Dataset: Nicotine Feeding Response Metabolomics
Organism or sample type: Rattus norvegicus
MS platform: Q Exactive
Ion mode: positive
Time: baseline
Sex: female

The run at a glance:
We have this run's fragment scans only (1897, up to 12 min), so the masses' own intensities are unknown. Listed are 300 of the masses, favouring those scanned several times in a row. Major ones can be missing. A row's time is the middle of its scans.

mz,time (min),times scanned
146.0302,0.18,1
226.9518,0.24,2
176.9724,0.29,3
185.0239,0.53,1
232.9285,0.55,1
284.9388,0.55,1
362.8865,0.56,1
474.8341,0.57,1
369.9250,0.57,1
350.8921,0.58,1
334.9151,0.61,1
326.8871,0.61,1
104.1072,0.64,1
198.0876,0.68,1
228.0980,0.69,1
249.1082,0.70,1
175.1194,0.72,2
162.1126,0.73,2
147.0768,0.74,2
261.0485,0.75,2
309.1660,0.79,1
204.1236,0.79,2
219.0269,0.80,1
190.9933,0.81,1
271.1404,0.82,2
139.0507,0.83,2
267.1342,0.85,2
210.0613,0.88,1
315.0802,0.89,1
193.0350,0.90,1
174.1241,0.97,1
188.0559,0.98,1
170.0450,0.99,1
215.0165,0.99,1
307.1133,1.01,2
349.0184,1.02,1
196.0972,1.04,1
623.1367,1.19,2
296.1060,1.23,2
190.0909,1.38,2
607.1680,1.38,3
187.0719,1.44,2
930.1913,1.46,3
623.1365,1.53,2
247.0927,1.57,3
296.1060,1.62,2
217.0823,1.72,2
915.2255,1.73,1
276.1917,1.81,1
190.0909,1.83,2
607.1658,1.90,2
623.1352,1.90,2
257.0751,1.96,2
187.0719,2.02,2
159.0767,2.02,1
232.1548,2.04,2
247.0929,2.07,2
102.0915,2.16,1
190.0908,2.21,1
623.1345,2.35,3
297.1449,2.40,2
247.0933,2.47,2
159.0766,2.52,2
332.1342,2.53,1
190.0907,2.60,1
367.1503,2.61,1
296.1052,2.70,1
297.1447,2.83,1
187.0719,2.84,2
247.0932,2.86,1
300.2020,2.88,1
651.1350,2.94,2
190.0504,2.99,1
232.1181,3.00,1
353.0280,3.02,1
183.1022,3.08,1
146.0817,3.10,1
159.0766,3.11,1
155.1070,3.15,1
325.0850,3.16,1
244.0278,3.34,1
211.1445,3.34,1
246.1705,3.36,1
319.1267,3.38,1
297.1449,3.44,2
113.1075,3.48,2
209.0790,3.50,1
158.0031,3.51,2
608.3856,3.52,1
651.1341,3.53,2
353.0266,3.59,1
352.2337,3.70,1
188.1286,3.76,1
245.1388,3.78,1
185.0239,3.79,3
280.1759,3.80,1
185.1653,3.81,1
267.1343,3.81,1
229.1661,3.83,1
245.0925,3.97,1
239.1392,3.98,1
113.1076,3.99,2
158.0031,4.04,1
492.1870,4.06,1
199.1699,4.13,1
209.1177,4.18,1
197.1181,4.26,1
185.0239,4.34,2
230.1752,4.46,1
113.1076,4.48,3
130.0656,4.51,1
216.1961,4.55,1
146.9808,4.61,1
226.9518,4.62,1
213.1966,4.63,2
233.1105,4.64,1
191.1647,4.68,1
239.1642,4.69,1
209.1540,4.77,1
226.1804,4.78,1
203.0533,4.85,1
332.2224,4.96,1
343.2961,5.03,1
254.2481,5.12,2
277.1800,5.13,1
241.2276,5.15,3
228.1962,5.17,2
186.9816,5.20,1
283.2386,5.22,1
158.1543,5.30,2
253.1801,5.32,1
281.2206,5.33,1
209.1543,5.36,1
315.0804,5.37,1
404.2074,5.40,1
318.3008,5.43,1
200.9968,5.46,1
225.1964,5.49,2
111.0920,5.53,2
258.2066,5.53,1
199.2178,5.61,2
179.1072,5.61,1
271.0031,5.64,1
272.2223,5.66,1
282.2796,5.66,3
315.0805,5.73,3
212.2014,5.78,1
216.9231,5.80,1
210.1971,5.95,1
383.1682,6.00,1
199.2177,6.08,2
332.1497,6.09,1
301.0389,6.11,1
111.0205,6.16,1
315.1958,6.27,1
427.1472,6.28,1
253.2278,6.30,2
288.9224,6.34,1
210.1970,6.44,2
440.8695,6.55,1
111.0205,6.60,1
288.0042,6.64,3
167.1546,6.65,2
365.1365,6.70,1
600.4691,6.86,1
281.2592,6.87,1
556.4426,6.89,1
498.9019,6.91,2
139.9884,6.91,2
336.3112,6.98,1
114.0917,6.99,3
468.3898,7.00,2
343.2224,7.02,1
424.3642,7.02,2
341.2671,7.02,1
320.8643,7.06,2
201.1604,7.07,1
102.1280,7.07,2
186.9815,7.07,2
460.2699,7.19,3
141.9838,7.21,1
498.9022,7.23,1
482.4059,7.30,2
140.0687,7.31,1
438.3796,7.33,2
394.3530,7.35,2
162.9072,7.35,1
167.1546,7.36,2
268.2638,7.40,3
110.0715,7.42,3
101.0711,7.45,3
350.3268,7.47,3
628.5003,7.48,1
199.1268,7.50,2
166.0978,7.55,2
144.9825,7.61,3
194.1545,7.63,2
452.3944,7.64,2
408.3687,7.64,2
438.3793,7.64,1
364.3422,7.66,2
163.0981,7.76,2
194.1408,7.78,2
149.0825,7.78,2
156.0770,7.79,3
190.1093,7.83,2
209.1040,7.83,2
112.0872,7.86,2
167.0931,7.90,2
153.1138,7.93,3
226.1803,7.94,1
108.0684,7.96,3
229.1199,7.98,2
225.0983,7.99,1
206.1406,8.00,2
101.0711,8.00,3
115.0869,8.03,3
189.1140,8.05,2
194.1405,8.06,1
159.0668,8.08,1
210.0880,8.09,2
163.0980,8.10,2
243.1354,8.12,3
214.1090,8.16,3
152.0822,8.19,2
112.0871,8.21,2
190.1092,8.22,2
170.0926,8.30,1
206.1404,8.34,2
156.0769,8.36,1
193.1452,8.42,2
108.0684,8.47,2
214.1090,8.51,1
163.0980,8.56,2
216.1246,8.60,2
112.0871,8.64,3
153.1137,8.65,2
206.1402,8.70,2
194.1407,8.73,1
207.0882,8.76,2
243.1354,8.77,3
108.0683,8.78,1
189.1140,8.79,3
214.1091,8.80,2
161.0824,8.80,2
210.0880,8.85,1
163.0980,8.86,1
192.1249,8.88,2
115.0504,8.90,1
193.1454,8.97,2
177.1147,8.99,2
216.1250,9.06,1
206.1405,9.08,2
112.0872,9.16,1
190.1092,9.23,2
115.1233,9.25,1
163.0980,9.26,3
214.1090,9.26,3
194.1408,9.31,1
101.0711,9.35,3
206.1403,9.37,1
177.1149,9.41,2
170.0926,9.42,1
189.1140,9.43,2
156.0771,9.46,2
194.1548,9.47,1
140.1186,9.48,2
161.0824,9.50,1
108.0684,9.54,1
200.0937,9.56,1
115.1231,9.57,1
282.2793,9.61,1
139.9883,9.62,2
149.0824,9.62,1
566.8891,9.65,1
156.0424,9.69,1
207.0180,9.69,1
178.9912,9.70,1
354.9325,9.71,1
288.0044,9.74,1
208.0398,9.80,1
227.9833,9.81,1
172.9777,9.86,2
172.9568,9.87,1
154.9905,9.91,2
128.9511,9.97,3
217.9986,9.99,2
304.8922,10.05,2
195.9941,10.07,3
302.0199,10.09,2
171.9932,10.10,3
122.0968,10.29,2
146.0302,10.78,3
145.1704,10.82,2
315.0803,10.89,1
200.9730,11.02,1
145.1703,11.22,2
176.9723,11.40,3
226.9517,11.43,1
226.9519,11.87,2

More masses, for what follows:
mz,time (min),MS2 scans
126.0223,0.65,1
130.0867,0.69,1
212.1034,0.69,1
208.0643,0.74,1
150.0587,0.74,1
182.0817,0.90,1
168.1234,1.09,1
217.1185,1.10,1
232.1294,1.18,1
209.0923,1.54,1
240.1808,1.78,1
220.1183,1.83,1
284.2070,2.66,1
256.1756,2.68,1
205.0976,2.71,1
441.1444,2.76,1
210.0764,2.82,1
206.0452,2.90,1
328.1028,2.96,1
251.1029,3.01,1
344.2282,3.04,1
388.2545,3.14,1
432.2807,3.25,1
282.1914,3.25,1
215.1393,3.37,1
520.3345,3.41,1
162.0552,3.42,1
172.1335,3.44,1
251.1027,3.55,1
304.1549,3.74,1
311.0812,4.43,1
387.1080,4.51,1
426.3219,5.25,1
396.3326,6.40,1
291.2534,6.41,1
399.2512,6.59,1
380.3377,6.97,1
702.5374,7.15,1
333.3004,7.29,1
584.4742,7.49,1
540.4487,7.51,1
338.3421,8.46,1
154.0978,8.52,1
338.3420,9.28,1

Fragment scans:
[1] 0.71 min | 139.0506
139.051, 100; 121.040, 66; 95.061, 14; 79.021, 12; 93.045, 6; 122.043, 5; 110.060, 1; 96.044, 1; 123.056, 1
[M+H]+ of Urocanic acid (C6H6N2O2); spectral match. c1nc(C=CC(=O)O)c[nH]1. Class: Azoles.
Peaks:
  139.051 = precursor
  121.040 = C6H5N2O+ loss of H2O
  95.061 = C5H7N2+ loss of CO2
  93.045 = C5H5N2+ loss of CH2O2

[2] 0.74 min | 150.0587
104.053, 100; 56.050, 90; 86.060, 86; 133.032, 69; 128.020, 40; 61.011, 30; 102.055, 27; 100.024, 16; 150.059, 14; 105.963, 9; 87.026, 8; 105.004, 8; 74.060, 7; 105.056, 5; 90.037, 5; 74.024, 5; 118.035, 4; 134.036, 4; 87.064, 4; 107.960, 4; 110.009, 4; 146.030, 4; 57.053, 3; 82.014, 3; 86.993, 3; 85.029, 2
Formula C5H11NO2S, ion [M+H]+. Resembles Methionine (CSCCC(N)C(=O)O) but not peak for peak; possibly an isomer. Belongs to Carboxylic acids and derivatives.
Peaks:
  150.059 = precursor
  133.032 = C5H9O2S+ loss of NH3
  104.053 = C4H10NS+ loss of CH2O2
  102.055 = C4H8NO2+ loss of CH4S
  87.026 = C4H7S+ loss of CH5NO2
  85.029 = C4H5O2+
  74.060 = C3H8NO+ loss of C2H4OS
  74.024 = C2H4NO2+ loss of C3H8S
  61.011 = C2H5S+ loss of C3H7NO2
  56.050 = C3H6N+ loss of C2H6O2S

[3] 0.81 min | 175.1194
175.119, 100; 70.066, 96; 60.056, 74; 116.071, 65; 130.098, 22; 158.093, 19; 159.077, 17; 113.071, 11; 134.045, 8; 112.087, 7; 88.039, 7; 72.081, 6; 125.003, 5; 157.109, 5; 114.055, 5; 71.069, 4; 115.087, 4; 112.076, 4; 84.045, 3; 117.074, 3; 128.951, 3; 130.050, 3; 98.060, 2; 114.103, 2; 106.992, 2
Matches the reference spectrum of Arginine. Formula C6H14N4O2, ion [M+H]+, structure N=C(N)NCCCC(N)C(=O)O. Regioisomers cannot be ruled out by MS2. Compound class: Carboxylic acids and derivatives.
Peaks:
  175.119 = precursor
  158.093 = C6H12N3O2+ loss of NH3
  157.109 = C6H13N4O+ loss of H2O
  130.098 = C5H12N3O+ loss of CH3NO
  116.071 = C5H10NO2+ (piece *CCCC(N)C(=O)O)
  115.087 = C5H11N2O+ loss of CH4N2O
  114.103 = C5H12N3+ loss of CH3NO2
  113.071 = C5H9N2O+ loss of CH6N2O
  112.087 = C5H10N3+ loss of CH5NO2
  72.081 = C4H10N+
  70.066 = C4H8N+

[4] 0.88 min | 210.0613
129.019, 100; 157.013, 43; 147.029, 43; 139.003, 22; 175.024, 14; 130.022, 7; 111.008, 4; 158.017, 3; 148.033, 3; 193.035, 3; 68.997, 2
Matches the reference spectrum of Citric acid. Formula C6H8O7, ion [M+NH4]+, structure OC(=O)C(O)(CC(=O)O)CC(=O)O. Belongs to Organic acids and derivatives > Carboxylic acids and derivatives.
Peaks:
  193.035 = C6H9O7+ loss of NH3
  175.024 = C6H7O6+ loss of H2O + NH3
  157.013 = C6H5O5+ loss of 2 H2O + NH3
  147.029 = C5H7O5+ loss of CH5NO2
  129.019 = C5H5O4+
  111.008 = C5H3O3+
  68.997 = C3HO2+

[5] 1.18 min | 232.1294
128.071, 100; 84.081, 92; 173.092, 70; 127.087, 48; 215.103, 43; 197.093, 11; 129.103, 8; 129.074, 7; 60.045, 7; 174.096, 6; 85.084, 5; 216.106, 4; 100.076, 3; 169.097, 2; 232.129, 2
Tentatively N-acetylhomocitrulline, CC(=O)NC(CCCCNC(N)=O)C(=O)O (C9H17N3O4, [M+H]+). Likely class: Carboxylic acids and derivatives.
Peaks:
  232.129 = precursor
  215.103 = C9H15N2O4+ loss of NH3
  197.093 = C9H13N2O3+ loss of H2O + NH3
  173.092 = C7H13N2O3+ loss of C2H5NO
  129.103 = C6H13N2O+
  128.071 = C6H10NO2+
  127.087 = C6H11N2O+
  84.081 = C5H10N+
  60.045 = C2H6NO+
Chance of each structure for C9H17N3O4 [M+H]+:
  N-acetylhomocitrulline, CC(=O)NC(CCCCNC(N)=O)C(=O)O: 0.58
  6-acetamido-2-(carbamoylamino)hexanoic acid, CC(=O)NCCCCC(NC(N)=O)C(=O)O: 0.04
  other: 0.38

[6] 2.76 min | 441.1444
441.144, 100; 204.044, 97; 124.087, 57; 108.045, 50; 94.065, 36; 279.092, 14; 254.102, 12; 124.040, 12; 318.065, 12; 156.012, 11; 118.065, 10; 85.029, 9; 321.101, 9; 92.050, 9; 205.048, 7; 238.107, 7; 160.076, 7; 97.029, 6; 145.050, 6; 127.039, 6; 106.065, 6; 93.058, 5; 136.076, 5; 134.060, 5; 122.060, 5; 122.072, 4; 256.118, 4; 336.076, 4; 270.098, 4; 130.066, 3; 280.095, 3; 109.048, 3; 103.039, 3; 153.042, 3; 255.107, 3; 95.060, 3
Likely Cc1cc(C)nc(NS(=O)(=O)c2ccc(NC3OC(CO)C(O)C(O)C3O)cc2)n1 (C18H24N4O7S, [M+H]+). Likely class: Benzene and substituted derivatives.
Peaks:
  441.144 = precursor
  318.065 = C12H16NO7S+ (piece *S(=O)(=O)c1ccc(NC2OC(CO)C(O)C(O)C2O)cc1)
  279.092 = C12H15N4O2S+ (piece *Nc1ccc(S(=O)(=O)Nc2nc(C)cc(C)n2)cc1)
  270.098 = C12H16NO6+
  256.118 = C12H18NO5+ (piece *c1ccc(NC2OC(CO)C(O)C(O)C2O)cc1)
  254.102 = C12H16NO5+ (piece *c1ccc(NC2OC(CO)C(O)C(O)C2O)cc1)
  238.107 = C12H16NO4+
  160.076 = C10H10NO+
  156.012 = C6H6NO2S+
  145.050 = C6H9O4+
  136.076 = C8H10NO+
  134.060 = C8H8NO+
  127.039 = C6H7O3+
  124.087 = C6H10N3+ (piece *Nc1nc(C)cc(C)n1)
  124.040 = C6H6NO2+
  122.072 = C6H8N3+ (piece *Nc1nc(C)cc(C)n1)
  122.060 = C7H8NO+
  118.065 = C8H8N+
  108.045 = C6H6NO+
  106.065 = C7H8N+
  97.029 = C5H5O2+
  94.065 = C6H8N+
  92.050 = C6H6N+
  85.029 = C4H5O2+
Chance of each structure for C18H24N4O7S [M+H]+:
  Cc1cc(C)nc(NS(=O)(=O)c2ccc(NC3OC(CO)C(O)C(O)C3O)cc2)n1: 0.72
  other: 0.28

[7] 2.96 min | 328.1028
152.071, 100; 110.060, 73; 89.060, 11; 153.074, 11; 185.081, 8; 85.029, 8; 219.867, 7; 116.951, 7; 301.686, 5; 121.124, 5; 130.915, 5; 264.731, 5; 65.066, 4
Tentatively CC(=O)Nc1ccccc1OC1OC(C(=O)O)C(O)C(O)C1O or a related isomer (C14H17NO8, [M+H]+). Likely class: Organooxygen compounds.
Peaks:
  185.081 = C9H13O4+
  152.071 = C8H10NO2+
  110.060 = C6H8NO+
  89.060 = C4H9O2+
  85.029 = C4H5O2+

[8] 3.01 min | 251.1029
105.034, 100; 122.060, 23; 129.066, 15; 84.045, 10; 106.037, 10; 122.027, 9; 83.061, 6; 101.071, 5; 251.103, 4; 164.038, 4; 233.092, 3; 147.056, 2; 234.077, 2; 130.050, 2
Likely 5-amino-2-benzamido-5-oxopentanoic acid, NC(=O)CCC(NC(=O)c1ccccc1)C(=O)O (C12H14N2O4, [M+H]+). Likely class: Carboxylic acids and derivatives.
Peaks:
  251.103 = precursor
  129.066 = C5H9N2O2+
  122.060 = C7H8NO+ (piece *NC(=O)c1ccccc1)
  105.034 = C7H5O+ benzoyl
  101.071 = C4H9N2O+
  84.045 = C4H6NO+
  83.061 = C4H7N2+
Chance of each structure for C12H14N2O4 [M+H]+:
  5-amino-2-benzamido-5-oxopentanoic acid, NC(=O)CCC(NC(=O)c1ccccc1)C(=O)O: 0.71
  other: 0.29

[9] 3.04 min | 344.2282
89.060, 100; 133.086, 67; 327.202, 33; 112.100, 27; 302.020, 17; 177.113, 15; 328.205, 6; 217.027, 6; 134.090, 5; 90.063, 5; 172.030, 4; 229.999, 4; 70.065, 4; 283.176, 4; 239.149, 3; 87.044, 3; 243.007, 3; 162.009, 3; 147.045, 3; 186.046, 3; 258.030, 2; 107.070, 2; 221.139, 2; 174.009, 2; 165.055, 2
Likely heptaethylene glycol, OCCOCCOCCOCCOCCOCCOCCO (C14H30O8, [M+NH4]+). Likely class: Organooxygen compounds.
Peaks:
  327.202 = C14H31O8+ loss of NH3
  177.113 = C8H17O4+ (piece *CCOCCOCCOCCO)
  133.086 = C6H13O3+ (piece *CCOCCOCCO)
  89.060 = C4H9O2+ (piece *CCOCCO)
Chance of each structure for C14H30O8 [M+NH4]+:
  heptaethylene glycol, OCCOCCOCCOCCOCCOCCOCCO: 0.90
  other: 0.10

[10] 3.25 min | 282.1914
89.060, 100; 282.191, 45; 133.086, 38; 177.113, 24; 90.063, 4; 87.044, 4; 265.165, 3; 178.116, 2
Likely 18-Crown-6, C1COCCOCCOCCOCCOCCO1 (C12H24O6, [M+NH4]+). Likely class: Organooxygen compounds.
Peaks:
  282.191 = precursor
  177.113 = C8H17O4+
  133.086 = C6H13O3+
  89.060 = C4H9O2+
  87.044 = C4H7O2+
Chance of each structure for C12H24O6 [M+NH4]+:
  18-Crown-6, C1COCCOCCOCCOCCOCCO1: 0.79
  other: 0.21

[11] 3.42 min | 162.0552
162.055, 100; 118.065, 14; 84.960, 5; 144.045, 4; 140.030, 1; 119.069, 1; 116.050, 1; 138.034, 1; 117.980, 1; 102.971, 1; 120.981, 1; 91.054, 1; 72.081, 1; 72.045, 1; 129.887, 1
Tentatively Indole-3-carboxylic acid, O=C(O)c1c[nH]c2ccccc12 or a related isomer (C9H7NO2, [M+H]+). Likely class: Indoles and derivatives.
Peaks:
  162.055 = precursor
  144.045 = C9H6NO+ loss of H2O
  118.065 = C8H8N+ loss of CO2
  116.050 = C8H6N+ loss of CH2O2
  91.054 = C7H7+ loss of C2HNO2
Chance of each structure for C9H7NO2 [M+H]+:
  Indole-3-carboxylic acid, O=C(O)c1c[nH]c2ccccc12: 0.47
  other: 0.53

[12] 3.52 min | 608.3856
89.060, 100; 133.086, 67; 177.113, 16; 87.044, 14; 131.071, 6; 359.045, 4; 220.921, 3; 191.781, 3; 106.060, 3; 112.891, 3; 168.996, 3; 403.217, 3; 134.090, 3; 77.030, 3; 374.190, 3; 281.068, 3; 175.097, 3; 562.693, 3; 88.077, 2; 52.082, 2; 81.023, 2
[M+NH4]+ of C26H54O14: HO-PEG13-OH, OCCOCCOCCOCCOCCOCCOCCOCCOCCOCCOCCOCCOCCO. Likely class: Organooxygen compounds.
Peaks:
  177.113 = C8H17O4+ (piece *CCOCCOCCOCCO)
  133.086 = C6H13O3+ (piece *CCOCCOCCO)
  131.071 = C6H11O3+
  89.060 = C4H9O2+ (piece *CCOCCO)
  87.044 = C4H7O2+
Chance of each structure for C26H54O14 [M+NH4]+:
  HO-PEG13-OH, OCCOCCOCCOCCOCCOCCOCCOCCOCCOCCOCCOCCOCCO: 0.96
  other: 0.04

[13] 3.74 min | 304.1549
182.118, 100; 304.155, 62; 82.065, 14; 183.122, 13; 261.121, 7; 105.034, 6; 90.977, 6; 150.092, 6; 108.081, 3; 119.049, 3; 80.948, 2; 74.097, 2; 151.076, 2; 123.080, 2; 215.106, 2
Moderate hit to Cocaine, O(C(=O)c1ccccc1)C1CC2CCC(C1C(=O)OC)N2C; C17H21NO4 as [M+H]+. The formula is firmer than the structure. Belongs to Benzenoids > Benzene and substituted derivatives.
Peaks:
  304.155 = precursor
  182.118 = C10H16NO2+
  150.092 = C9H12NO+
  119.049 = C8H7O+
  108.081 = C7H10N+
  105.034 = C7H5O+
  82.065 = C5H8N+

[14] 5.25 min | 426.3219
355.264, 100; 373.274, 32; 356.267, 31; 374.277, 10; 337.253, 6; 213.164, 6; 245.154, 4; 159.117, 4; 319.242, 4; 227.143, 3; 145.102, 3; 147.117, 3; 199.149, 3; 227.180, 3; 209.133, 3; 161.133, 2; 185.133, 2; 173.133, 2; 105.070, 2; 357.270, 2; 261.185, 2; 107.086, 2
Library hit: cholic acid; C24H40O5; [M+NH4]+; CC(CCC(=O)O)C1CCC2C3C(O)CC4CC(O)CCC4(C)C3CC(O)C12C. Class: Lipids and lipid-like molecules > Steroids and steroid derivatives.
Peaks:
  373.274 = C24H37O3+ loss of 2 H2O + NH3
  355.264 = C24H35O2+
  337.253 = C24H33O+
  227.180 = C17H23+
  227.143 = C16H19O+
  213.164 = C16H21+
  209.133 = C16H17+
  199.149 = C15H19+
  185.133 = C14H17+
  173.133 = C13H17+
  161.133 = C12H17+
  159.117 = C12H15+
  147.117 = C11H15+
  145.102 = C11H13+
  107.086 = C8H11+
  105.070 = C8H9+

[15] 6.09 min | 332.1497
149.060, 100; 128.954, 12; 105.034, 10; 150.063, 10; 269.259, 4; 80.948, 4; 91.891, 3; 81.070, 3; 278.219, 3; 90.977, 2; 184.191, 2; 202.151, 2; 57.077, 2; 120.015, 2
Tentatively Diethylene glycol dibenzoate, O=C(OCCOCCOC(=O)c1ccccc1)c1ccccc1 (C18H18O5, [M+NH4]+). A better scan would help confirm this.
Peaks:
  149.060 = C9H9O2+
  105.034 = C7H5O+
Chance of each structure for C18H18O5 [M+NH4]+:
  Diethylene glycol dibenzoate, O=C(OCCOCCOC(=O)c1ccccc1)c1ccccc1: 0.70
  2-phenyl-2-[(2-phenyl-1,3-dioxolan-2-yl)oxy]-1,3-dioxolane, c1ccc(C2(OC3(c4ccccc4)OCCO3)OCCO2)cc1: 0.04
  other: 0.26

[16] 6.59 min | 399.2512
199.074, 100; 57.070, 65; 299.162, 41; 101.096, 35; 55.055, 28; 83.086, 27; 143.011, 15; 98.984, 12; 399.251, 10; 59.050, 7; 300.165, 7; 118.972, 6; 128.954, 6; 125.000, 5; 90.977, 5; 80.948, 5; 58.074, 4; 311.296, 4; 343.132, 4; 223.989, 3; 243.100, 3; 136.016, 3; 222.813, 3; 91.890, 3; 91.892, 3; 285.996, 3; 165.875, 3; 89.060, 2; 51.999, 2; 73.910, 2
[M+H]+ of C18H39O7P: Tri(butoxyethyl)phosphate, CCCCOCCOP(=O)(OCCOCCCC)OCCOCCCC. Likely class: Organic phosphoric acids and derivatives.
Peaks:
  399.251 = precursor
  299.162 = C12H28O6P+ (piece *OP(=O)(OCCOCCCC)OCCOCCCC)
  199.074 = C6H16O5P+
  143.011 = C2H8O5P+
  125.000 = C2H6O4P+
  101.096 = C6H13O+ (piece *CCOCCCC)
  98.984 = H4O4P+
  83.086 = C6H11+
  59.050 = C3H7O+
  57.070 = C4H9+ (piece *CCCC)
  55.055 = C4H7+
Chance of each structure for C18H39O7P [M+H]+:
  Tri(butoxyethyl)phosphate, CCCCOCCOP(=O)(OCCOCCCC)OCCOCCCC: 0.96
  other: 0.04

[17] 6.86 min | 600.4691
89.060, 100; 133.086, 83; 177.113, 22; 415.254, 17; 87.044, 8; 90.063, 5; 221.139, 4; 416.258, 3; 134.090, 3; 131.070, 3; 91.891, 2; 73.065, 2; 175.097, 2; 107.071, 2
[M+NH4]+ of C30H62O10; probably Polidocanol, CCCCCCCCCCCCOCCOCCOCCOCCOCCOCCOCCOCCOCCO or a near isomer. Likely class: Organooxygen compounds.
Peaks:
  415.254 = C18H39O10+
  177.113 = C8H17O4+
  133.086 = C6H13O3+
  89.060 = C4H9O2+
  87.044 = C4H7O2+

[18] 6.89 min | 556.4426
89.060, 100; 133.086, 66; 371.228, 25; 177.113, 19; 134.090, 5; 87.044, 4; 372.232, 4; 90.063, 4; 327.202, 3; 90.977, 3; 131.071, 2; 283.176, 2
[M+NH4]+ of C28H58O9; probably Octaethylene glycol monododecyl ether, CCCCCCCCCCCCOCCOCCOCCOCCOCCOCCOCCOCCO or a near isomer. Likely class: Organooxygen compounds.
Peaks:
  371.228 = C16H35O9+
  177.113 = C8H17O4+
  133.086 = C6H13O3+
  89.060 = C4H9O2+
  87.044 = C4H7O2+

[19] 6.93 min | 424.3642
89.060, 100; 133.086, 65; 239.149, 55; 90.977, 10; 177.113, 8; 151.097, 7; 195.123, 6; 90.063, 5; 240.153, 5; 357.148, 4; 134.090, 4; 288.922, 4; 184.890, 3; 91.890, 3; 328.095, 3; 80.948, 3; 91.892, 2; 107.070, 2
[M+NH4]+ of C22H46O6; probably Laureth-5, CCCCCCCCCCCCOCCOCCOCCOCCOCCO or a near isomer. Likely class: Organooxygen compounds.
Peaks:
  239.149 = C10H23O6+
  195.123 = C8H19O5+
  151.097 = C6H15O4+
Chance of each structure for C22H46O6 [M+NH4]+:
  Laureth-5, CCCCCCCCCCCCOCCOCCOCCOCCOCCO: 0.49
  CCCCCCCCCCC(C)OCCOCCOCCOCCOCCO: 0.17
  CCCCCCCCCC(CC)OCCOCCOCCOCCOCCO: 0.09
  CCCCCCCC(CCCC)OCCOCCOCCOCCOCCO: 0.04
  other: 0.21

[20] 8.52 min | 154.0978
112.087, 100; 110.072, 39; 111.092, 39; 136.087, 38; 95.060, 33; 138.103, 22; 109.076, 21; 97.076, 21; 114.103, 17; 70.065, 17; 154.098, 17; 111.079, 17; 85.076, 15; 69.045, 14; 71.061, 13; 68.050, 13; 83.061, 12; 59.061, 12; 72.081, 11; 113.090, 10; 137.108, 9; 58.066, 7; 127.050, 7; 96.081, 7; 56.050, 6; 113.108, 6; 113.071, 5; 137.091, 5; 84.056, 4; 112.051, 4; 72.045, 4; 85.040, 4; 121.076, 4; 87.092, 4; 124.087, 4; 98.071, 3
Tentatively N-Acetylhistamine, CC(=O)NCCc1c[nH]cn1 (C7H11N3O, [M+H]+).
Peaks:
  154.098 = precursor
  136.087 = C7H10N3+ loss of H2O
  113.071 = C5H9N2O+ loss of C2H3N
  112.087 = C5H10N3+ loss of C2H2O
  112.051 = C4H6N3O+ loss of C3H6
  111.092 = C6H11N2+ loss of HNCO
  110.072 = C5H8N3+ loss of C2H4O
  109.076 = C6H9N2+ loss of CH3NO
  97.076 = C5H9N2+ loss of C2H3NO
  96.081 = C6H10N+ loss of CH2N2O
  95.060 = C5H7N2+ loss of C2H5NO
  85.076 = C4H9N2+ loss of C3H3NO
  85.040 = C3H5N2O+ loss of C4H7N
  84.056 = C3H6N3+ loss of C4H6O
  83.061 = C4H7N2+ loss of C3H5NO
  72.081 = C4H10N+ loss of C3H2N2O
  72.045 = C3H6NO+ loss of C4H6N2
  71.061 = C3H7N2+ loss of C4H5NO
  70.065 = C4H8N+ loss of C3H4N2O
  69.045 = C3H5N2+ loss of C4H7NO
  68.050 = C4H6N+ loss of C3H6N2O
  59.061 = C2H7N2+ loss of C5H5NO
  58.066 = C3H8N+ loss of C4H4N2O
  56.050 = C3H6N+ loss of C4H6N2O
Chance of each structure for C7H11N3O [M+H]+:
  N-Acetylhistamine, CC(=O)NCCc1c[nH]cn1: 0.58
  other: 0.42

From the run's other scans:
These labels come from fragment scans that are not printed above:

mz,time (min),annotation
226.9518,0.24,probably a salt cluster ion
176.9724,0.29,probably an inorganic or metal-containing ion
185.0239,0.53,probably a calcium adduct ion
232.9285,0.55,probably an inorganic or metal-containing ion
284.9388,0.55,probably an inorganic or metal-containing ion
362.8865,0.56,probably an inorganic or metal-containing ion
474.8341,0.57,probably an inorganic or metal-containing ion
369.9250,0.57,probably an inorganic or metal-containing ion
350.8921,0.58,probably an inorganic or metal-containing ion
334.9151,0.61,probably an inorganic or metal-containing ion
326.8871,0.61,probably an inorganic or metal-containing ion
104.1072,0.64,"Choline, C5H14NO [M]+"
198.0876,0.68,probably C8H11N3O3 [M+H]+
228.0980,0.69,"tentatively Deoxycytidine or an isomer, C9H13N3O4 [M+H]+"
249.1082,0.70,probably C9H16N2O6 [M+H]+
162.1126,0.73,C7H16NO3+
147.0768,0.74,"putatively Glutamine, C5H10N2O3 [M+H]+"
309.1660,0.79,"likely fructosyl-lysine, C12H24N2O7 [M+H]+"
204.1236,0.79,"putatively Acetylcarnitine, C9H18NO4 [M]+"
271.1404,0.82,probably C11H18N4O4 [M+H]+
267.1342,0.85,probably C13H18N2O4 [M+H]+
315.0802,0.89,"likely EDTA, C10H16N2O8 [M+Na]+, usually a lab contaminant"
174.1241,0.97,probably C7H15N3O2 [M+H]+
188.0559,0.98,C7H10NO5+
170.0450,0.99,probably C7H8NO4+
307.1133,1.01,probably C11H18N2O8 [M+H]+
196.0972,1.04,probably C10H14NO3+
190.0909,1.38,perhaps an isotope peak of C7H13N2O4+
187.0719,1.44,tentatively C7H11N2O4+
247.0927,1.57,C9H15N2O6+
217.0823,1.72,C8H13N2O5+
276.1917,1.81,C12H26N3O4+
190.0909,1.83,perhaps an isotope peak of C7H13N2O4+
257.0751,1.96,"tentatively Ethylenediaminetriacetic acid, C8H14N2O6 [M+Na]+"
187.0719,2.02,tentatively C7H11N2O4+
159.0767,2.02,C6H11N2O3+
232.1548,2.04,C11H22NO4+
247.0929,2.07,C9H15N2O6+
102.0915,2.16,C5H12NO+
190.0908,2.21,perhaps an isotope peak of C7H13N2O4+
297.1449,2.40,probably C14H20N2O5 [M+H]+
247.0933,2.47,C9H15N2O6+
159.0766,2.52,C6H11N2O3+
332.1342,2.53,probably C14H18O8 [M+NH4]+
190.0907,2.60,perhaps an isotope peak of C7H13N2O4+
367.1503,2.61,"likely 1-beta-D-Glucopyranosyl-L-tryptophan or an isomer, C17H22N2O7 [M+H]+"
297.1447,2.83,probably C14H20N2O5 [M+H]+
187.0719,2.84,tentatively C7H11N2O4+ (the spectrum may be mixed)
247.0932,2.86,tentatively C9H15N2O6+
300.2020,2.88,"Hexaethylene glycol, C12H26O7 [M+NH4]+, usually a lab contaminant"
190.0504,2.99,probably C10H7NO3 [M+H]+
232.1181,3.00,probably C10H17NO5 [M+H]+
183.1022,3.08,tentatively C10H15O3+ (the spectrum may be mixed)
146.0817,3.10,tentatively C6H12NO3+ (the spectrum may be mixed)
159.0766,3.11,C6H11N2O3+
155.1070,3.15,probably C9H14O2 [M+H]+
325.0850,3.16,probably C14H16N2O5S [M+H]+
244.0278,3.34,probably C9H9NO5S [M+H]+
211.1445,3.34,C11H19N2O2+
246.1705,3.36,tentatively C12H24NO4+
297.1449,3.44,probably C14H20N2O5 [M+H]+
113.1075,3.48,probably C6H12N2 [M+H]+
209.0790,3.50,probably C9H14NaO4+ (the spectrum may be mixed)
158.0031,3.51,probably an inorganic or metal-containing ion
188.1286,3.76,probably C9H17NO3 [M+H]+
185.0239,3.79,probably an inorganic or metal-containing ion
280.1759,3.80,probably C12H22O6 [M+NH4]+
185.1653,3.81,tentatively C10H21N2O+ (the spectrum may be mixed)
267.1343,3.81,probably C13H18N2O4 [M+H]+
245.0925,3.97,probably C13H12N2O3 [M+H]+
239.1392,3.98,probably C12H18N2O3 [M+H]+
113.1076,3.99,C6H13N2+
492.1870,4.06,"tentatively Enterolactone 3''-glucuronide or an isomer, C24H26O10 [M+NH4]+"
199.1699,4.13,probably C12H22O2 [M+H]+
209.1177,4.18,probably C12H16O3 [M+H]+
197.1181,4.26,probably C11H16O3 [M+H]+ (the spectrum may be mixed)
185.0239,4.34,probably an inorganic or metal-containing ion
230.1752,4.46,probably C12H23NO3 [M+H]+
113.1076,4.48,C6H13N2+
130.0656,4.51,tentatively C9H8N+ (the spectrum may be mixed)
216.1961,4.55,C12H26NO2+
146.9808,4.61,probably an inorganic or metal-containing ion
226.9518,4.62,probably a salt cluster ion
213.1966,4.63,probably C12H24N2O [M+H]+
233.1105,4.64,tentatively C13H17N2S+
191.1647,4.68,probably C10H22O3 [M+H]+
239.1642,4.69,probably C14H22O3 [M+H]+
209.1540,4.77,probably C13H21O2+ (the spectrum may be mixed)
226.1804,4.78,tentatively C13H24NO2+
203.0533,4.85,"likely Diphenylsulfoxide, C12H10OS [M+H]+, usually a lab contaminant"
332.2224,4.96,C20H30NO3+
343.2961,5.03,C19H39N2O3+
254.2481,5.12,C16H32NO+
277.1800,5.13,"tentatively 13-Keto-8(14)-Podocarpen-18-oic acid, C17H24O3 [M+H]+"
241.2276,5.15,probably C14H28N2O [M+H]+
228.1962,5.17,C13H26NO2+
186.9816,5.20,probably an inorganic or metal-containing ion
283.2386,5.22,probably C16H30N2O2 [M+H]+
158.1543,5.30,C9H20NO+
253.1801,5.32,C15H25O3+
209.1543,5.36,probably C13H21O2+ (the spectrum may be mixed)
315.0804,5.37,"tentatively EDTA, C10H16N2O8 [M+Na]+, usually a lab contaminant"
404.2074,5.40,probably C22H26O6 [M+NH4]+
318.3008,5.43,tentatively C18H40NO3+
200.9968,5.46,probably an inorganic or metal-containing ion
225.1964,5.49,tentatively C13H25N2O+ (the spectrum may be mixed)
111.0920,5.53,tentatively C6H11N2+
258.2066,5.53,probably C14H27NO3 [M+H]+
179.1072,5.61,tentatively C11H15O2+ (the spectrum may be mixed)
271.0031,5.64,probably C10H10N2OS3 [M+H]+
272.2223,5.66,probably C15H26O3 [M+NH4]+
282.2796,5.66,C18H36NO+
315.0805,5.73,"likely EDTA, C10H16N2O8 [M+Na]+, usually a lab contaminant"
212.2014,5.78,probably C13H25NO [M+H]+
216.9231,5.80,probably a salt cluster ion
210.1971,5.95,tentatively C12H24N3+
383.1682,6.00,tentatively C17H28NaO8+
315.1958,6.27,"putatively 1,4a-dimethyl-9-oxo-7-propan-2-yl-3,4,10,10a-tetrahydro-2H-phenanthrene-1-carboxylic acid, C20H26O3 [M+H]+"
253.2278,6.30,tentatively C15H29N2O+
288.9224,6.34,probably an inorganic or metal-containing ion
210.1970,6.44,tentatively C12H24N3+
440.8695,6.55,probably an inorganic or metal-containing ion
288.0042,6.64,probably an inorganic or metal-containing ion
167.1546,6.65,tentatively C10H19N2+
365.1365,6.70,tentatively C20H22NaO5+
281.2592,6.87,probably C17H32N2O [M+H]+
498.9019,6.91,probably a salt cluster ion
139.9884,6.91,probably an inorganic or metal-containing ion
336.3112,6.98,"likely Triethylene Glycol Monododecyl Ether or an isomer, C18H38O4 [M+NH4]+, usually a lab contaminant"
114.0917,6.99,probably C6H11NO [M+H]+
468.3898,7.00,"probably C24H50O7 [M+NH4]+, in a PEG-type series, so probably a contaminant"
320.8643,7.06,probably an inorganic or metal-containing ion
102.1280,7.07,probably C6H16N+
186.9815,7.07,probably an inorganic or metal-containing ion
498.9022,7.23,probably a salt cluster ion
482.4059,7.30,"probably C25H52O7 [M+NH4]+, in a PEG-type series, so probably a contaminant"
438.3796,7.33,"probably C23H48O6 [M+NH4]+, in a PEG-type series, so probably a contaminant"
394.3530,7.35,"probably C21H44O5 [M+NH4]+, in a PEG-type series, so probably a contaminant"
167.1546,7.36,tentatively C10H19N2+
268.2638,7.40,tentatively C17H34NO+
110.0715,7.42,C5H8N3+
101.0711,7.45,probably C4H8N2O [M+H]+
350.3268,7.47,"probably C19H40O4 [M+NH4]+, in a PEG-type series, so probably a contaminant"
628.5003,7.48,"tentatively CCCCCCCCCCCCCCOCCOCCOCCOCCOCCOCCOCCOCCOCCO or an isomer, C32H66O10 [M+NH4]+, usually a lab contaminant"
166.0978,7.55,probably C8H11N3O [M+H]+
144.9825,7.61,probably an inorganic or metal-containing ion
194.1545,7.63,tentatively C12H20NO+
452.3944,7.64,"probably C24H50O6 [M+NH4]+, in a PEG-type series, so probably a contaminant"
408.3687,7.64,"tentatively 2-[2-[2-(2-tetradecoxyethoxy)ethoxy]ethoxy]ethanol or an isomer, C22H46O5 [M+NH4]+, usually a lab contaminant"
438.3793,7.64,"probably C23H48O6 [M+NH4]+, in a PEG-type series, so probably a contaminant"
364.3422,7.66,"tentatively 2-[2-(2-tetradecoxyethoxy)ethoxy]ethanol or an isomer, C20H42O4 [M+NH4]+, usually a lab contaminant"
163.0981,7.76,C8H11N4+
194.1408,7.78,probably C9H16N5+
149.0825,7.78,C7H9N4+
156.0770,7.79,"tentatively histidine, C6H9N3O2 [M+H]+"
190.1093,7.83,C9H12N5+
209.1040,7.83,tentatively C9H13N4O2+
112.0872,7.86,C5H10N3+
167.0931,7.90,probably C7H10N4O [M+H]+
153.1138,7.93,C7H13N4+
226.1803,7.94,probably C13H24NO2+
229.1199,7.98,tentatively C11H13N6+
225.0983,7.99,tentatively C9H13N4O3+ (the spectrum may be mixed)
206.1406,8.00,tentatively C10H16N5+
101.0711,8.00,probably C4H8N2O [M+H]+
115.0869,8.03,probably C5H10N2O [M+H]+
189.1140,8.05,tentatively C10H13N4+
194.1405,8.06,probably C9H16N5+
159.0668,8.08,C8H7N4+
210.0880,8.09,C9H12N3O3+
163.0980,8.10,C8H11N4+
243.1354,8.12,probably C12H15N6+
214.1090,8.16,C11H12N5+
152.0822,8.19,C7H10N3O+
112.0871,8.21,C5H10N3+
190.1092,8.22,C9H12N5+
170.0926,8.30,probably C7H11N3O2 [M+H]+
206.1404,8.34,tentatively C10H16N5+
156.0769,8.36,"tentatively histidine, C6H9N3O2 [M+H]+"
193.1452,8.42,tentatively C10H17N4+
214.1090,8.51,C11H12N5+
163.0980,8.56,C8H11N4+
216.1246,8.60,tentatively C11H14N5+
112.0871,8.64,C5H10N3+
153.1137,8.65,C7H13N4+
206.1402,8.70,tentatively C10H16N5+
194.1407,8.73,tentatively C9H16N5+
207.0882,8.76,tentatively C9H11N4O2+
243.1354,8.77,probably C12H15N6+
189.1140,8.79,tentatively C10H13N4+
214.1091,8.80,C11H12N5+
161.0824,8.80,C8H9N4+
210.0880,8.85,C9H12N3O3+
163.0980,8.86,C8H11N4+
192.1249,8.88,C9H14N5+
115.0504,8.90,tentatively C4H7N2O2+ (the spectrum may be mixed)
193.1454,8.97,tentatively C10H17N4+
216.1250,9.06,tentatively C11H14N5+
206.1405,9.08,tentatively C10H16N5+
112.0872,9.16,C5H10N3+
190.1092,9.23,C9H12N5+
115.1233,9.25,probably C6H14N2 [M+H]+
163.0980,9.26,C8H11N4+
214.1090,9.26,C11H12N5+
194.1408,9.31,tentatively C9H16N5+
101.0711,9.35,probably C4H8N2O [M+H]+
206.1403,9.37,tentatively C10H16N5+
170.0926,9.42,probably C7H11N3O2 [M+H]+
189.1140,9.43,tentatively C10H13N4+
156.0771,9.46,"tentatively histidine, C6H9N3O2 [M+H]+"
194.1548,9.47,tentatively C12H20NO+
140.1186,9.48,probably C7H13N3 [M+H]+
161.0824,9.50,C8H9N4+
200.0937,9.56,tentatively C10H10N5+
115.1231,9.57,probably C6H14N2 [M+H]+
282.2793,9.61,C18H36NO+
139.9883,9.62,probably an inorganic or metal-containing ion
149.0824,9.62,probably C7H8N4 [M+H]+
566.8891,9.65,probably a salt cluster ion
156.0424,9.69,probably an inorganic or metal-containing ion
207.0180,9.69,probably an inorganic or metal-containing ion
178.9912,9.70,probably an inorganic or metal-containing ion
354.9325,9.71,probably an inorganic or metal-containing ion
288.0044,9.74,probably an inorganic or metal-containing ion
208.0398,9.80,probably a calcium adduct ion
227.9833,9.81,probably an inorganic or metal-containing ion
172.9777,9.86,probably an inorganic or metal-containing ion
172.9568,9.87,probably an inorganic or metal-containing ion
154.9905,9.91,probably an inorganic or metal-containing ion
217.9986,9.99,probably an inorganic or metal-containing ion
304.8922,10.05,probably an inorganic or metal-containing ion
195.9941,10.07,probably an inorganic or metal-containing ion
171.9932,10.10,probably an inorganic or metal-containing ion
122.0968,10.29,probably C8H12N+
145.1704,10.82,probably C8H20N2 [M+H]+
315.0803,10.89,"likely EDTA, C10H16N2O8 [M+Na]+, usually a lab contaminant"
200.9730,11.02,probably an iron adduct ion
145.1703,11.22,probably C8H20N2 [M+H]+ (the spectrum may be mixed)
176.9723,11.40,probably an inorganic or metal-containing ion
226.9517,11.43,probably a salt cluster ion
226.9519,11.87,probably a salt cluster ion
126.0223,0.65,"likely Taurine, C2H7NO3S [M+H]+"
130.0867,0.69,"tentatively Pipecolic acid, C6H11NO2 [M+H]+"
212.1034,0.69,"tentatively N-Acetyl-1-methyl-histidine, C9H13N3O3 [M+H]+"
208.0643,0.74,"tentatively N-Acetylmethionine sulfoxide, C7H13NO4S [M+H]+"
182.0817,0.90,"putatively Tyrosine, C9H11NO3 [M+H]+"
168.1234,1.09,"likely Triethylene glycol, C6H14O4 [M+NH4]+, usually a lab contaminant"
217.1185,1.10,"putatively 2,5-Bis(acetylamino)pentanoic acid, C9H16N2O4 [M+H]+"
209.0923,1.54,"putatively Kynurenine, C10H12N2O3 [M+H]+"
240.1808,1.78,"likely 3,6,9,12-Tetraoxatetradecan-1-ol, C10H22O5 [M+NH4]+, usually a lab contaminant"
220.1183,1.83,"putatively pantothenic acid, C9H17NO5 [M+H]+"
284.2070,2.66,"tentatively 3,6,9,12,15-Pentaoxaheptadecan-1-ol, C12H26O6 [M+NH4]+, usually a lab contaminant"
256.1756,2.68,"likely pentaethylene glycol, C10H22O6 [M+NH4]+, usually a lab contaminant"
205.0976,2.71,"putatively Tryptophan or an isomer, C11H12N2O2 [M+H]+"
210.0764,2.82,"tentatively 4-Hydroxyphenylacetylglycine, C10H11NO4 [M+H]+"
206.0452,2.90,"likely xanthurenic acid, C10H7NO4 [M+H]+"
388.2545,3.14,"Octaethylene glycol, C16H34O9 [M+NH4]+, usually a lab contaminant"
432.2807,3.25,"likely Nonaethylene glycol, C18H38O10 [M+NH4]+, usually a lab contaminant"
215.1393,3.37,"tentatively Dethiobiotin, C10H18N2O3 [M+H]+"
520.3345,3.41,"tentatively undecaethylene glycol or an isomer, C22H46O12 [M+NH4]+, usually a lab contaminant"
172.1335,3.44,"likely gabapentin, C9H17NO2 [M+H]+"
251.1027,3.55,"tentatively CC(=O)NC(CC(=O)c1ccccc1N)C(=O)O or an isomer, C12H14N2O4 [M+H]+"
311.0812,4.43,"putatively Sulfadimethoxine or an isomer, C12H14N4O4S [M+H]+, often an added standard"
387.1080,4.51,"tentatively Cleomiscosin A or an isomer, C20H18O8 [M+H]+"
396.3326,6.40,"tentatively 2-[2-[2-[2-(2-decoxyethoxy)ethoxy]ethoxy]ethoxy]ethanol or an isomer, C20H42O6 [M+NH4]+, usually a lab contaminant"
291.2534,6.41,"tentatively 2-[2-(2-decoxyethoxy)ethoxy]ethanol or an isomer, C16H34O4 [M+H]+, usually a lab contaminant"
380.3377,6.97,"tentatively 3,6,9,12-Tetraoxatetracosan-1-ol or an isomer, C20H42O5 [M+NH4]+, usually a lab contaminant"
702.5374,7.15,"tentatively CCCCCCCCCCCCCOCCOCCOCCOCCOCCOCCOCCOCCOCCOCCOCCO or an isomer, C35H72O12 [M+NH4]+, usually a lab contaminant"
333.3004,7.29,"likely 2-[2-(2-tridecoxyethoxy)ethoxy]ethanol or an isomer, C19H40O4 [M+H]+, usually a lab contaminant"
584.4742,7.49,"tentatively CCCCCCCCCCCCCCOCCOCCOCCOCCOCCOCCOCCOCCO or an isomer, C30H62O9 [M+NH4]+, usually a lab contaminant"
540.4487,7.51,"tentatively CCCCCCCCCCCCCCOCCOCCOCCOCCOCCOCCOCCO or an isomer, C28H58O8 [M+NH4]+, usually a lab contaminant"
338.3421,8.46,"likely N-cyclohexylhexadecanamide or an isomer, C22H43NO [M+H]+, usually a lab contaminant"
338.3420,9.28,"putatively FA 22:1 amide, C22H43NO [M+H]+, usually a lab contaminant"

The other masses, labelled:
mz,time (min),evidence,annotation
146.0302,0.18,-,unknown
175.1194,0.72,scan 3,"putatively Arginine, C6H14N4O2 [M+H]+"
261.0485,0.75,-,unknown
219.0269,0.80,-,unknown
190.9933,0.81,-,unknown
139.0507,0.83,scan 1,"putatively Urocanic acid, C6H6N2O2 [M+H]+"
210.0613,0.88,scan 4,"putatively Citric acid, C6H8O7 [M+NH4]+"
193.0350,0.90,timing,probably [M+H]+ of the molecule that gives 210.0613 (putatively Citric acid)
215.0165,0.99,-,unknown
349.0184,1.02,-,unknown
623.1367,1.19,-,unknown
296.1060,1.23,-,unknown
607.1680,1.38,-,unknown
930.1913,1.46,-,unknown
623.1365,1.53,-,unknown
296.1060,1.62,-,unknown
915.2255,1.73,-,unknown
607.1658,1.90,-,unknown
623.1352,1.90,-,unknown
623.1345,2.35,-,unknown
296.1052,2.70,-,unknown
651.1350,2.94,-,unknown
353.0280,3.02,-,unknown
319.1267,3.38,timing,probably [M+Na]+ of the molecule that gives 297.1449 (C14H20N2O5)
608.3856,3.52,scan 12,"HO-PEG13-OH, C26H54O14 [M+NH4]+, usually a lab contaminant"
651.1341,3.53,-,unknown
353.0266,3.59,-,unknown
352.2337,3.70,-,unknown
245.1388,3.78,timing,probably [M+H-H2O]+ of the molecule that gives 280.1759 (C12H22O6)
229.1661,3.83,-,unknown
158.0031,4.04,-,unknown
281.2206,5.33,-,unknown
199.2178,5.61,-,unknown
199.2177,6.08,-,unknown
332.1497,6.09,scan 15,"tentatively Diethylene glycol dibenzoate, C18H18O5 [M+NH4]+, usually a lab contaminant"
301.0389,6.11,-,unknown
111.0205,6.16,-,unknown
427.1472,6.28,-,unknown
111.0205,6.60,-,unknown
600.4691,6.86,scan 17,"likely Polidocanol or an isomer, C30H62O10 [M+NH4]+, usually a lab contaminant"
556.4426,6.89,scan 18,"likely Octaethylene glycol monododecyl ether or an isomer, C28H58O9 [M+NH4]+, usually a lab contaminant"
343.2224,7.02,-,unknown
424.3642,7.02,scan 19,"likely Laureth-5 or an isomer, C22H46O6 [M+NH4]+, usually a lab contaminant"
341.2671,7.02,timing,"probably [M+Na]+ of the molecule that gives 336.3112 (likely Triethylene Glycol Monododecyl Ether or an isomer), usually a lab contaminant"
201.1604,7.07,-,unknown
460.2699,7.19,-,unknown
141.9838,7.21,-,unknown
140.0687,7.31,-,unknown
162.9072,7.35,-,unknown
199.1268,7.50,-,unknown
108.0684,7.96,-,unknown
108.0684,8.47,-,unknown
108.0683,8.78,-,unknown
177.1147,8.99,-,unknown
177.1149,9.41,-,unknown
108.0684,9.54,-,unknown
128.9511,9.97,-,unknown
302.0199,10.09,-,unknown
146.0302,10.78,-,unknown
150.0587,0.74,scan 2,"tentatively Methionine or an isomer, C5H11NO2S [M+H]+"
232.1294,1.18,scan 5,"tentatively N-acetylhomocitrulline, C9H17N3O4 [M+H]+"
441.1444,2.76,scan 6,"likely Cc1cc(C)nc(NS(=O)(=O)c2ccc(NC3OC(CO)C(O)C(O)C3O)cc2)n1, C18H24N4O7S [M+H]+"
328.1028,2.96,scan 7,"tentatively CC(=O)Nc1ccccc1OC1OC(C(=O)O)C(O)C(O)C1O or an isomer, C14H17NO8 [M+H]+"
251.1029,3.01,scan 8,"likely 5-amino-2-benzamido-5-oxopentanoic acid, C12H14N2O4 [M+H]+"
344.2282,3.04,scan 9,"likely heptaethylene glycol, C14H30O8 [M+NH4]+, usually a lab contaminant"
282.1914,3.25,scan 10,"likely 18-Crown-6, C12H24O6 [M+NH4]+, usually a lab contaminant"
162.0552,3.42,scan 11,"tentatively Indole-3-carboxylic acid or an isomer, C9H7NO2 [M+H]+"
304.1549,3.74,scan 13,"tentatively Cocaine or an isomer, C17H21NO4 [M+H]+"
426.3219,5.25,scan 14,"putatively cholic acid, C24H40O5 [M+NH4]+"
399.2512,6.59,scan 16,"Tri(butoxyethyl)phosphate, C18H39O7P [M+H]+, usually a lab contaminant"
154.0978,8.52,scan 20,"tentatively N-Acetylhistamine, C7H11N3O [M+H]+"

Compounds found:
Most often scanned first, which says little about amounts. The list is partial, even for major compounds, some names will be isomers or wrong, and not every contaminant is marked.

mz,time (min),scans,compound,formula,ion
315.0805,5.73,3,"likely EDTA, usually a lab contaminant",C10H16N2O8,[M+Na]+
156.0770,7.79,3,tentatively histidine,C6H9N3O2,[M+H]+
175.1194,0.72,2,putatively Arginine,C6H14N4O2,[M+H]+
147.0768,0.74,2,putatively Glutamine,C5H10N2O3,[M+H]+
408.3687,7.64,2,"tentatively 2-[2-[2-(2-tetradecoxyethoxy)ethoxy]ethoxy]ethanol or an isomer, usually a lab contaminant",C22H46O5,[M+NH4]+
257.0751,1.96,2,tentatively Ethylenediaminetriacetic acid,C8H14N2O6,[M+Na]+
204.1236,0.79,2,putatively Acetylcarnitine,C9H18NO4,[M]+
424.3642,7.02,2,"likely Laureth-5 or an isomer, usually a lab contaminant",C22H46O6,[M+NH4]+
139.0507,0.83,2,putatively Urocanic acid,C6H6N2O2,[M+H]+
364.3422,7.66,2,"tentatively 2-[2-(2-tetradecoxyethoxy)ethoxy]ethanol or an isomer, usually a lab contaminant",C20H42O4,[M+NH4]+
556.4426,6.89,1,"likely Octaethylene glycol monododecyl ether or an isomer, usually a lab contaminant",C28H58O9,[M+NH4]+
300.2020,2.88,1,"Hexaethylene glycol, usually a lab contaminant",C12H26O7,[M+NH4]+
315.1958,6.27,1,"putatively 1,4a-dimethyl-9-oxo-7-propan-2-yl-3,4,10,10a-tetrahydro-2H-phenanthrene-1-carboxylic acid",C20H26O3,[M+H]+
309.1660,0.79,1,likely fructosyl-lysine,C12H24N2O7,[M+H]+
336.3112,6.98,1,"likely Triethylene Glycol Monododecyl Ether or an isomer, usually a lab contaminant",C18H38O4,[M+NH4]+
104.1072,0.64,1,Choline,C5H14NO,[M]+
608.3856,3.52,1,"HO-PEG13-OH, usually a lab contaminant",C26H54O14,[M+NH4]+
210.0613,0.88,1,putatively Citric acid,C6H8O7,[M+NH4]+
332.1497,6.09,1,"tentatively Diethylene glycol dibenzoate, usually a lab contaminant",C18H18O5,[M+NH4]+
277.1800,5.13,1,tentatively 13-Keto-8(14)-Podocarpen-18-oic acid,C17H24O3,[M+H]+
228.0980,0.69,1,tentatively Deoxycytidine or an isomer,C9H13N3O4,[M+H]+
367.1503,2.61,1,likely 1-beta-D-Glucopyranosyl-L-tryptophan or an isomer,C17H22N2O7,[M+H]+
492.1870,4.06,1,tentatively Enterolactone 3''-glucuronide or an isomer,C24H26O10,[M+NH4]+
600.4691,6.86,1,"likely Polidocanol or an isomer, usually a lab contaminant",C30H62O10,[M+NH4]+
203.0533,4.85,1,"likely Diphenylsulfoxide, usually a lab contaminant",C12H10OS,[M+H]+
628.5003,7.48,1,"tentatively CCCCCCCCCCCCCCOCCOCCOCCOCCOCCOCCOCCOCCOCCO or an isomer, usually a lab contaminant",C32H66O10,[M+NH4]+
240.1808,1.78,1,"likely 3,6,9,12-Tetraoxatetradecan-1-ol, usually a lab contaminant",C10H22O5,[M+NH4]+
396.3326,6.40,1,"tentatively 2-[2-[2-[2-(2-decoxyethoxy)ethoxy]ethoxy]ethoxy]ethanol or an isomer, usually a lab contaminant",C20H42O6,[M+NH4]+
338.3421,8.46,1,"likely N-cyclohexylhexadecanamide or an isomer, usually a lab contaminant",C22H43NO,[M+H]+
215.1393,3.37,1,tentatively Dethiobiotin,C10H18N2O3,[M+H]+
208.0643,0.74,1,tentatively N-Acetylmethionine sulfoxide,C7H13NO4S,[M+H]+
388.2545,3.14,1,"Octaethylene glycol, usually a lab contaminant",C16H34O9,[M+NH4]+
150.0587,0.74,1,tentatively Methionine or an isomer,C5H11NO2S,[M+H]+
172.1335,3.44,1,likely gabapentin,C9H17NO2,[M+H]+
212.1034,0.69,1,tentatively N-Acetyl-1-methyl-histidine,C9H13N3O3,[M+H]+
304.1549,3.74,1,tentatively Cocaine or an isomer,C17H21NO4,[M+H]+
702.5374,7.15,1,"tentatively CCCCCCCCCCCCCOCCOCCOCCOCCOCCOCCOCCOCCOCCOCCOCCO or an isomer, usually a lab contaminant",C35H72O12,[M+NH4]+
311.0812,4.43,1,"putatively Sulfadimethoxine or an isomer, often an added standard",C12H14N4O4S,[M+H]+
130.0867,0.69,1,tentatively Pipecolic acid,C6H11NO2,[M+H]+
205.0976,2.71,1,putatively Tryptophan or an isomer,C11H12N2O2,[M+H]+
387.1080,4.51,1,tentatively Cleomiscosin A or an isomer,C20H18O8,[M+H]+
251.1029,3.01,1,likely 5-amino-2-benzamido-5-oxopentanoic acid,C12H14N2O4,[M+H]+
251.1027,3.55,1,tentatively CC(=O)NC(CC(=O)c1ccccc1N)C(=O)O or an isomer,C12H14N2O4,[M+H]+
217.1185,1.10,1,"putatively 2,5-Bis(acetylamino)pentanoic acid",C9H16N2O4,[M+H]+
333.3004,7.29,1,"likely 2-[2-(2-tridecoxyethoxy)ethoxy]ethanol or an isomer, usually a lab contaminant",C19H40O4,[M+H]+
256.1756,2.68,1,"likely pentaethylene glycol, usually a lab contaminant",C10H22O6,[M+NH4]+
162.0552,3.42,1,tentatively Indole-3-carboxylic acid or an isomer,C9H7NO2,[M+H]+
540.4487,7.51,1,"tentatively CCCCCCCCCCCCCCOCCOCCOCCOCCOCCOCCOCCO or an isomer, usually a lab contaminant",C28H58O8,[M+NH4]+
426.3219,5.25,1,putatively cholic acid,C24H40O5,[M+NH4]+
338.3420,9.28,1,"putatively FA 22:1 amide, usually a lab contaminant",C22H43NO,[M+H]+
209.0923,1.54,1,putatively Kynurenine,C10H12N2O3,[M+H]+
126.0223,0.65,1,likely Taurine,C2H7NO3S,[M+H]+
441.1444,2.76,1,likely Cc1cc(C)nc(NS(=O)(=O)c2ccc(NC3OC(CO)C(O)C(O)C3O)cc2)n1,C18H24N4O7S,[M+H]+
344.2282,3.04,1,"likely heptaethylene glycol, usually a lab contaminant",C14H30O8,[M+NH4]+
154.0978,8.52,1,tentatively N-Acetylhistamine,C7H11N3O,[M+H]+
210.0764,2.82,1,tentatively 4-Hydroxyphenylacetylglycine,C10H11NO4,[M+H]+
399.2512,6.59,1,"Tri(butoxyethyl)phosphate, usually a lab contaminant",C18H39O7P,[M+H]+
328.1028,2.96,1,tentatively CC(=O)Nc1ccccc1OC1OC(C(=O)O)C(O)C(O)C1O or an isomer,C14H17NO8,[M+H]+
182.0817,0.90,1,putatively Tyrosine,C9H11NO3,[M+H]+
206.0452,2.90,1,likely xanthurenic acid,C10H7NO4,[M+H]+
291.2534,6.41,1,"tentatively 2-[2-(2-decoxyethoxy)ethoxy]ethanol or an isomer, usually a lab contaminant",C16H34O4,[M+H]+
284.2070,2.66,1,"tentatively 3,6,9,12,15-Pentaoxaheptadecan-1-ol, usually a lab contaminant",C12H26O6,[M+NH4]+
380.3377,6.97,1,"tentatively 3,6,9,12-Tetraoxatetracosan-1-ol or an isomer, usually a lab contaminant",C20H42O5,[M+NH4]+
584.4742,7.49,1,"tentatively CCCCCCCCCCCCCCOCCOCCOCCOCCOCCOCCOCCOCCO or an isomer, usually a lab contaminant",C30H62O9,[M+NH4]+
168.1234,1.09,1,"likely Triethylene glycol, usually a lab contaminant",C6H14O4,[M+NH4]+
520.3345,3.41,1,"tentatively undecaethylene glycol or an isomer, usually a lab contaminant",C22H46O12,[M+NH4]+
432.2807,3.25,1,"likely Nonaethylene glycol, usually a lab contaminant",C18H38O10,[M+NH4]+
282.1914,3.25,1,"likely 18-Crown-6, usually a lab contaminant",C12H24O6,[M+NH4]+
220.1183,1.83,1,putatively pantothenic acid,C9H17NO5,[M+H]+
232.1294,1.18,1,tentatively N-acetylhomocitrulline,C9H17N3O4,[M+H]+